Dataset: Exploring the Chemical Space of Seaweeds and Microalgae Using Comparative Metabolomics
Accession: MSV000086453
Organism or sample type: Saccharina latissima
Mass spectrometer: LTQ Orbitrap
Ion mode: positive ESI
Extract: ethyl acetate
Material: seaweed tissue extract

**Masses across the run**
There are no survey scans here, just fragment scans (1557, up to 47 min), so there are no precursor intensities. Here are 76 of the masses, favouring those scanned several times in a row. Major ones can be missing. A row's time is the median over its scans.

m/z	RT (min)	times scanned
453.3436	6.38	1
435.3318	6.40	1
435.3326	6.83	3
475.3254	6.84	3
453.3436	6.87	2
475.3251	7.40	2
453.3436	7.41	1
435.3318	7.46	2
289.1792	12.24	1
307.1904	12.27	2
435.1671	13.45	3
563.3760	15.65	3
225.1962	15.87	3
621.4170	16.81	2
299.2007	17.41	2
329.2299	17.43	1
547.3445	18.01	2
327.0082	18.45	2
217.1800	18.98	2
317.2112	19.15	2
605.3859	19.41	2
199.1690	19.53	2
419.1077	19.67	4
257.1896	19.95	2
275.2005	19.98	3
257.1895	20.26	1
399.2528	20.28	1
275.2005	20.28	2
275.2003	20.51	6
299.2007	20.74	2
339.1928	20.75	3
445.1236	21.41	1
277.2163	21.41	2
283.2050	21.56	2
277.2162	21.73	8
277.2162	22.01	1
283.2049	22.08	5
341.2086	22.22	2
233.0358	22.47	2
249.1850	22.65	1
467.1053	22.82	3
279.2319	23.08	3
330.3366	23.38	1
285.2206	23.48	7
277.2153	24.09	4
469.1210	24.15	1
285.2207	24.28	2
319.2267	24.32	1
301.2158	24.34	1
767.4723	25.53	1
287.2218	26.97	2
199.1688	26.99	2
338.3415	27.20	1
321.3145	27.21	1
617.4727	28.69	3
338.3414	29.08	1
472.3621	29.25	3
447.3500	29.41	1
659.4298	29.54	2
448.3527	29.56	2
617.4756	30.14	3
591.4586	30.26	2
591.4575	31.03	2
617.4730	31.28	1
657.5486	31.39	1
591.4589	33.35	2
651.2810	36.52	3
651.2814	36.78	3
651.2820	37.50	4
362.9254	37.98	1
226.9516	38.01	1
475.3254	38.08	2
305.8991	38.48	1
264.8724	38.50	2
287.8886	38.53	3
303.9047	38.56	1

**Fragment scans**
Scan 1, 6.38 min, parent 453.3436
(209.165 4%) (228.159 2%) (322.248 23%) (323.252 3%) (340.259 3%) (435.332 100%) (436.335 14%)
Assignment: Tentatively O=C1CCCCCNC(=O)CCCCCNC(=O)CCCCCNC(=O)CCCCCN1 (C24H44N4O4, [M+H]+). Confidence 0.65. Class: Lactams.
Ranked candidates for C24H44N4O4 [M+H]+:
- O=C1CCCCCNC(=O)CCCCCNC(=O)CCCCCNC(=O)CCCCCN1 0.65
- other 0.35

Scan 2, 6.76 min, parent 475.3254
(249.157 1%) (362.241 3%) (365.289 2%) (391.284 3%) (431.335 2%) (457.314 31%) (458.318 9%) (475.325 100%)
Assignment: Ion C24H44N4NaO4+, likely [M+Na]+ of C24H44N4O4; structure open. Confidence 0.89.
Ranked candidates for C24H44N4O4 [M+Na]+:
- O=C1CCCCCNC(=O)CCCCCNC(=O)CCCCCNC(=O)CCCCCN1 0.25
- CC(C)CC1NC(=O)C(CC(C)C)NC(=O)C(CC(C)C)NC(=O)C(CC(C)C)NC1=O 0.16
- O=C1CCCCC(=O)NCCCCCCNC(=O)CCCCC(=O)NCCCCCCN1 0.04
- other 0.55

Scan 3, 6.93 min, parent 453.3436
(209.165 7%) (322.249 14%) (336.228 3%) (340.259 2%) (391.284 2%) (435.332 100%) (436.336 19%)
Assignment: Comes out with scan 2, and together they fit one molecule, C24H44N4O4, as [M+Na]+ there and [M+H]+ here. Tentatively O=C1CCCCCNC(=O)CCCCCNC(=O)CCCCCNC(=O)CCCCCN1 (C24H44N4O4, [M+H]+). Confidence 0.65. Class: Lactams.
Ranked candidates for C24H44N4O4 [M+H]+:
- O=C1CCCCCNC(=O)CCCCCNC(=O)CCCCCNC(=O)CCCCCN1 0.65
- other 0.35

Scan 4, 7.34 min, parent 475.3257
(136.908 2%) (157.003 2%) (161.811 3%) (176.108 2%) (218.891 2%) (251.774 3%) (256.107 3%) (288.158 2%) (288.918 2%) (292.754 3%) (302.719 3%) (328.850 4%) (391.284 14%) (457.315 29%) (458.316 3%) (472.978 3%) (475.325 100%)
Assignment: Ion C24H44N4NaO4+, likely [M+Na]+ of C24H44N4O4; structure open. A better scan would help confirm this. Confidence 0.83.
Ranked candidates for C24H44N4O4 [M+Na]+:
- O=C1CCCCCNC(=O)CCCCCNC(=O)CCCCCNC(=O)CCCCCN1 0.20
- CC(C)CC1NC(=O)C(CC(C)C)NC(=O)C(CC(C)C)NC(=O)C(CC(C)C)NC1=O 0.13
- O=C1CCCCC(=O)NCCCCCCNC(=O)CCCCC(=O)NCCCCCCN1 0.03
- other 0.64

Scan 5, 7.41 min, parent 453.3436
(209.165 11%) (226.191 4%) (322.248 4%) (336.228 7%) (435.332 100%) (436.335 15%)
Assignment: Comes out with scan 4, and the two masses fit one molecule, C24H44N4O4, as [M+Na]+ there and [M+H]+ here. Tentatively O=C1CCCCC(=O)NCCCCCCNC(=O)CCCCC(=O)NCCCCCCN1 (C24H44N4O4, [M+H]+). Confidence 0.65. Class: Lactams.
Ranked candidates for C24H44N4O4 [M+H]+:
- O=C1CCCCC(=O)NCCCCCCNC(=O)CCCCC(=O)NCCCCCCN1 0.65
- O=C1CCCCCNC(=O)CCCCCNC(=O)CCCCCNC(=O)CCCCCN1 0.08
- other 0.27

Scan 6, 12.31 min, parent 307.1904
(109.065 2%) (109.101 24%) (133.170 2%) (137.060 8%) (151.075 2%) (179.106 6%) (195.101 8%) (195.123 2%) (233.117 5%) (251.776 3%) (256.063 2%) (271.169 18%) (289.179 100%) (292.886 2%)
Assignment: Ion C18H27O4+, likely [M+H]+ of C18H26O4; structure open. Confidence 0.88.

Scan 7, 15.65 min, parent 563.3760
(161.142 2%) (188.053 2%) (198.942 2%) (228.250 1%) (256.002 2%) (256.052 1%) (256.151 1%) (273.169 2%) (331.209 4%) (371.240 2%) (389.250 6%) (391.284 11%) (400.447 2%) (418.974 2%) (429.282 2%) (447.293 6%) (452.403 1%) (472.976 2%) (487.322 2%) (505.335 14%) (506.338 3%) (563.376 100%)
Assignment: Tentatively PPG (9), CC(O)COC(C)COC(C)COC(C)COC(C)COC(C)COC(C)COC(C)COC(C)CO or a related isomer (C27H56O10, [M+Na]+). A better scan would help confirm this. Confidence 0.57.
Ranked candidates for C27H56O10 [M+Na]+:
- PPG (9), CC(O)COC(C)COC(C)COC(C)COC(C)COC(C)COC(C)COC(C)COC(C)CO 0.35
- other 0.65

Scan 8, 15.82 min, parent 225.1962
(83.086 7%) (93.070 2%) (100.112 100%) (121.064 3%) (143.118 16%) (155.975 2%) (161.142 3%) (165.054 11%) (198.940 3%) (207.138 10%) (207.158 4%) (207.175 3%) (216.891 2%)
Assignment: Dicyclohexylurea, O=C(NC1CCCCC1)NC1CCCCC1; C13H24N2O, [M+H]+. No standard was run. Confidence 0.95. Class: Organic carbonic acids and derivatives.
Ranked candidates for C13H24N2O [M+H]+:
- Dicyclohexylurea, O=C(NC1CCCCC1)NC1CCCCC1 0.95
- other 0.05

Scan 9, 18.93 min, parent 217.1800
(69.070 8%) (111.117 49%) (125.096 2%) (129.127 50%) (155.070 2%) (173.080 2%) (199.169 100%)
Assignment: Ion C12H25O3+, likely [M+H]+ of C12H24O3; structure open. Confidence 0.99.
Ranked candidates for C12H24O3 [M+H]+:
- CC(C)C(=O)OCC(C)(C)C(O)C(C)C 0.10
- 3-hydroxy-2,4,4-trimethylpentyl 2-methylpropanoate, CC(C)C(=O)OCC(C)C(O)C(C)(C)C 0.03
- other 0.87

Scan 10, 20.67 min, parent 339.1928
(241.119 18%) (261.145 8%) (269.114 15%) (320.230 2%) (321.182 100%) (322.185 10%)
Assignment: Level 4: C18H22N6O | [M+H]+.

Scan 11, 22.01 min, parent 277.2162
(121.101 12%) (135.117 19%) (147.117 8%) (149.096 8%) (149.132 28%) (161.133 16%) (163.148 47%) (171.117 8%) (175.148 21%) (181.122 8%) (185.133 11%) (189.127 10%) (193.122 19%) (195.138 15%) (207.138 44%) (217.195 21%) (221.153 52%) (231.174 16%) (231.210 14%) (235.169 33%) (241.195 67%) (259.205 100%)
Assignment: Tentatively the lipid FA 18:4 (C18H28O2, [M+H]+). Confidence 0.50.

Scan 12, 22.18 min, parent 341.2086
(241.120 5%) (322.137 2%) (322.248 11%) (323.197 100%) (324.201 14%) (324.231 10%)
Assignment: Ion C20H30NaO3+, likely [M+Na]+ of C20H30O3; structure open. Confidence 0.88.
Ranked candidates for C20H30O3 [M+Na]+:
- CCCCCC(O)C=CC=CCC=CC=CC1CCCC(=O)O1 0.09
- CCCCCC(O)C=CC=CC=C1OC1CC=CCCCC=O 0.04
- other 0.87

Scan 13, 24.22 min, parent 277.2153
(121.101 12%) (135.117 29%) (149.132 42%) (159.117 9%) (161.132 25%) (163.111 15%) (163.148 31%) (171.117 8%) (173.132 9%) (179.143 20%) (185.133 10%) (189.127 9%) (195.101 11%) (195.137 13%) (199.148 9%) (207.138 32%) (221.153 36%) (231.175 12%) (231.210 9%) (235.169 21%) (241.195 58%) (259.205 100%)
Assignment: Ion C18H29O2+, likely [M+H]+ of C18H28O2; structure open. Confidence 0.85.

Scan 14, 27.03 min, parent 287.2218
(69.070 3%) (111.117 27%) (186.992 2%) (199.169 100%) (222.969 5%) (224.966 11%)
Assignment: Ion C16H31O4+, likely [M+H]+ of C16H30O4; structure open. Confidence 1.00.
Ranked candidates for C16H30O4 [M+H]+:
- 2,2,4-Trimethyl-1,3-pentadienol diisobutyrate, CC(C)C(=O)OCC(C)(C)C(OC(=O)C(C)C)C(C)C 0.19
- CCCOC(=O)C(C)(C)CCC(C)(C)C(=O)OCCC (in silico) 0.04
- dipropyl 2-(2-methylpropyl)-2-propan-2-ylpropanedioate, CCCOC(=O)C(CC(C)C)(C(=O)OCCC)C(C)C 0.03
- other 0.74

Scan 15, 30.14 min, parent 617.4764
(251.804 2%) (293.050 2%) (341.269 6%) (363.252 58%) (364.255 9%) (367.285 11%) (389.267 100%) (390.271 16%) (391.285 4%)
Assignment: Ion C36H66NaO6+, likely [M+Na]+ of C36H66O6; structure open. Confidence 0.98. Class: Glycerolipids.

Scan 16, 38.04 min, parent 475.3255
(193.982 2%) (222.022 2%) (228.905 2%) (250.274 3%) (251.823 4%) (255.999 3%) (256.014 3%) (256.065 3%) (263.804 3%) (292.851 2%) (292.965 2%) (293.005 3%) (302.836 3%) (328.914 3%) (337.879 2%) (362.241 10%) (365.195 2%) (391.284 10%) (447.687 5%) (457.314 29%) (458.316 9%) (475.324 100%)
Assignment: Ion C24H44N4NaO4+, likely [M+Na]+ of C24H44N4O4; structure open. A better scan would help confirm this. Confidence 0.83.
Ranked candidates for C24H44N4O4 [M+Na]+:
- O=C1CCCCCNC(=O)CCCCCNC(=O)CCCCCNC(=O)CCCCCN1 0.20
- CC(C)CC1NC(=O)C(CC(C)C)NC(=O)C(CC(C)C)NC(=O)C(CC(C)C)NC1=O 0.13
- O=C1CCCCC(=O)NCCCCCCNC(=O)CCCCC(=O)NCCCCCCN1 0.03
- other 0.64

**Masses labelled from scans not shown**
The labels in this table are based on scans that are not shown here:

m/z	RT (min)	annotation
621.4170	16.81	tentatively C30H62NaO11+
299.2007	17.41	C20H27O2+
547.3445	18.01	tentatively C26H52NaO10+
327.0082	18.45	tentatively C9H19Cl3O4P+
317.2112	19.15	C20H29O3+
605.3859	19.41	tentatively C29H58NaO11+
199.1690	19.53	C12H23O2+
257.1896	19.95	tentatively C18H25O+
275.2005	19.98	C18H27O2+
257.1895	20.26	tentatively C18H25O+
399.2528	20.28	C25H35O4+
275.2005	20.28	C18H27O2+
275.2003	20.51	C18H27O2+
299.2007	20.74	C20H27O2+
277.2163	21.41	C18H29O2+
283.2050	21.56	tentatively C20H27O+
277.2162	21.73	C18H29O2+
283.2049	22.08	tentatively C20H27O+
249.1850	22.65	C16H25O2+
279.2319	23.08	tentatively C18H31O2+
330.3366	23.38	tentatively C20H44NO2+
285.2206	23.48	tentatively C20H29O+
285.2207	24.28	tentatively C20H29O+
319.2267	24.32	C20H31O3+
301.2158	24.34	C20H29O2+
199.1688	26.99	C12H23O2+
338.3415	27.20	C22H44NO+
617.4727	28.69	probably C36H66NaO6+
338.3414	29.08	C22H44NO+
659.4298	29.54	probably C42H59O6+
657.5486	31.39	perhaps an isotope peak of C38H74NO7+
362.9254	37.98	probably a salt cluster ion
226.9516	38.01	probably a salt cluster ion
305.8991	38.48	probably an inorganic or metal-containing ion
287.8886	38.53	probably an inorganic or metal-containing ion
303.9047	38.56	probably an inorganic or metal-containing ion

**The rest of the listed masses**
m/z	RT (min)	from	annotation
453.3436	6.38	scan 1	tentatively O=C1CCCCCNC(=O)CCCCCNC(=O)CCCCCNC(=O)CCCCCN1, C24H44N4O4 [M+H]+, usually a lab contaminant
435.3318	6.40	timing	probably [M+H-H2O]+ of the molecule that gives 453.3436 (tentatively O=C1CCCCCNC(=O)CCCCCNC(=O)CCCCCNC(=O)CCCCCN1), usually a lab contaminant
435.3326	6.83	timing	probably [M+H-H2O]+ of the molecule that gives 453.3436 (tentatively O=C1CCCCCNC(=O)CCCCCNC(=O)CCCCCNC(=O)CCCCCN1), usually a lab contaminant
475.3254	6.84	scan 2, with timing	probably [M+Na]+ of the molecule that gives 453.3436 (tentatively O=C1CCCCCNC(=O)CCCCCNC(=O)CCCCCNC(=O)CCCCCN1), usually a lab contaminant
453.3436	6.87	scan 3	tentatively O=C1CCCCCNC(=O)CCCCCNC(=O)CCCCCNC(=O)CCCCCN1, C24H44N4O4 [M+H]+, usually a lab contaminant
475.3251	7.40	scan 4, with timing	probably [M+Na]+ of the molecule that gives 453.3436 (tentatively O=C1CCCCC(=O)NCCCCCCNC(=O)CCCCC(=O)NCCCCCCN1), usually a lab contaminant
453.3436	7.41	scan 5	tentatively O=C1CCCCC(=O)NCCCCCCNC(=O)CCCCC(=O)NCCCCCCN1, C24H44N4O4 [M+H]+, usually a lab contaminant
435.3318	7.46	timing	probably [M+H-H2O]+ of the molecule that gives 453.3436 (tentatively O=C1CCCCC(=O)NCCCCCCNC(=O)CCCCC(=O)NCCCCCCN1), usually a lab contaminant
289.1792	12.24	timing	probably [M+H-H2O]+ of the molecule that gives 307.1904 (C18H26O4)
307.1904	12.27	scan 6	probably C18H26O4 [M+H]+
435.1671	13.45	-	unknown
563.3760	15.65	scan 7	tentatively PPG (9) or an isomer, C27H56O10 [M+Na]+, usually a lab contaminant
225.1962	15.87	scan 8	Dicyclohexylurea, C13H24N2O [M+H]+, usually a lab contaminant
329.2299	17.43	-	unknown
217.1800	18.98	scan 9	probably C12H24O3 [M+H]+
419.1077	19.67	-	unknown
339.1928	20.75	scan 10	probably C18H22N6O [M+H]+
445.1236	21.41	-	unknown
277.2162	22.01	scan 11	tentatively FA 18:4, C18H28O2 [M+H]+
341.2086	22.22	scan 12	probably C20H30O3 [M+Na]+
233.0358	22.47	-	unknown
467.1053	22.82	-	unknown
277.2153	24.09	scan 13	probably C18H28O2 [M+H]+
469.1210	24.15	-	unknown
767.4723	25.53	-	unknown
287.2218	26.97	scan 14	probably C16H30O4 [M+H]+
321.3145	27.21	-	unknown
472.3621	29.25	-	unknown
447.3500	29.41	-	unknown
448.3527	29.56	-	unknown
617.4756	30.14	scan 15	probably C36H66O6 [M+Na]+
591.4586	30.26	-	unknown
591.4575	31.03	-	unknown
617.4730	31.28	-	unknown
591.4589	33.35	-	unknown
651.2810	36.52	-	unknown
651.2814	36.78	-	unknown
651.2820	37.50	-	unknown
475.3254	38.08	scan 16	probably C24H44N4O4 [M+Na]+
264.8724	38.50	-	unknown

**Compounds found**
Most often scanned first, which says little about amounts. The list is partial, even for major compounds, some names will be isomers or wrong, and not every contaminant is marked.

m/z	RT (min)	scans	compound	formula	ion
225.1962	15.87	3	Dicyclohexylurea, usually a lab contaminant	C13H24N2O	[M+H]+
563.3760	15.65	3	tentatively PPG (9) or an isomer, usually a lab contaminant	C27H56O10	[M+Na]+
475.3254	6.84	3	tentatively O=C1CCCCCNC(=O)CCCCCNC(=O)CCCCCNC(=O)CCCCCN1, usually a lab contaminant	C24H44N4O4	probably [M+Na]+
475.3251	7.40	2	tentatively O=C1CCCCC(=O)NCCCCCCNC(=O)CCCCC(=O)NCCCCCCN1, usually a lab contaminant	C24H44N4O4	probably [M+Na]+
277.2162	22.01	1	tentatively FA 18:4	C18H28O2	[M+H]+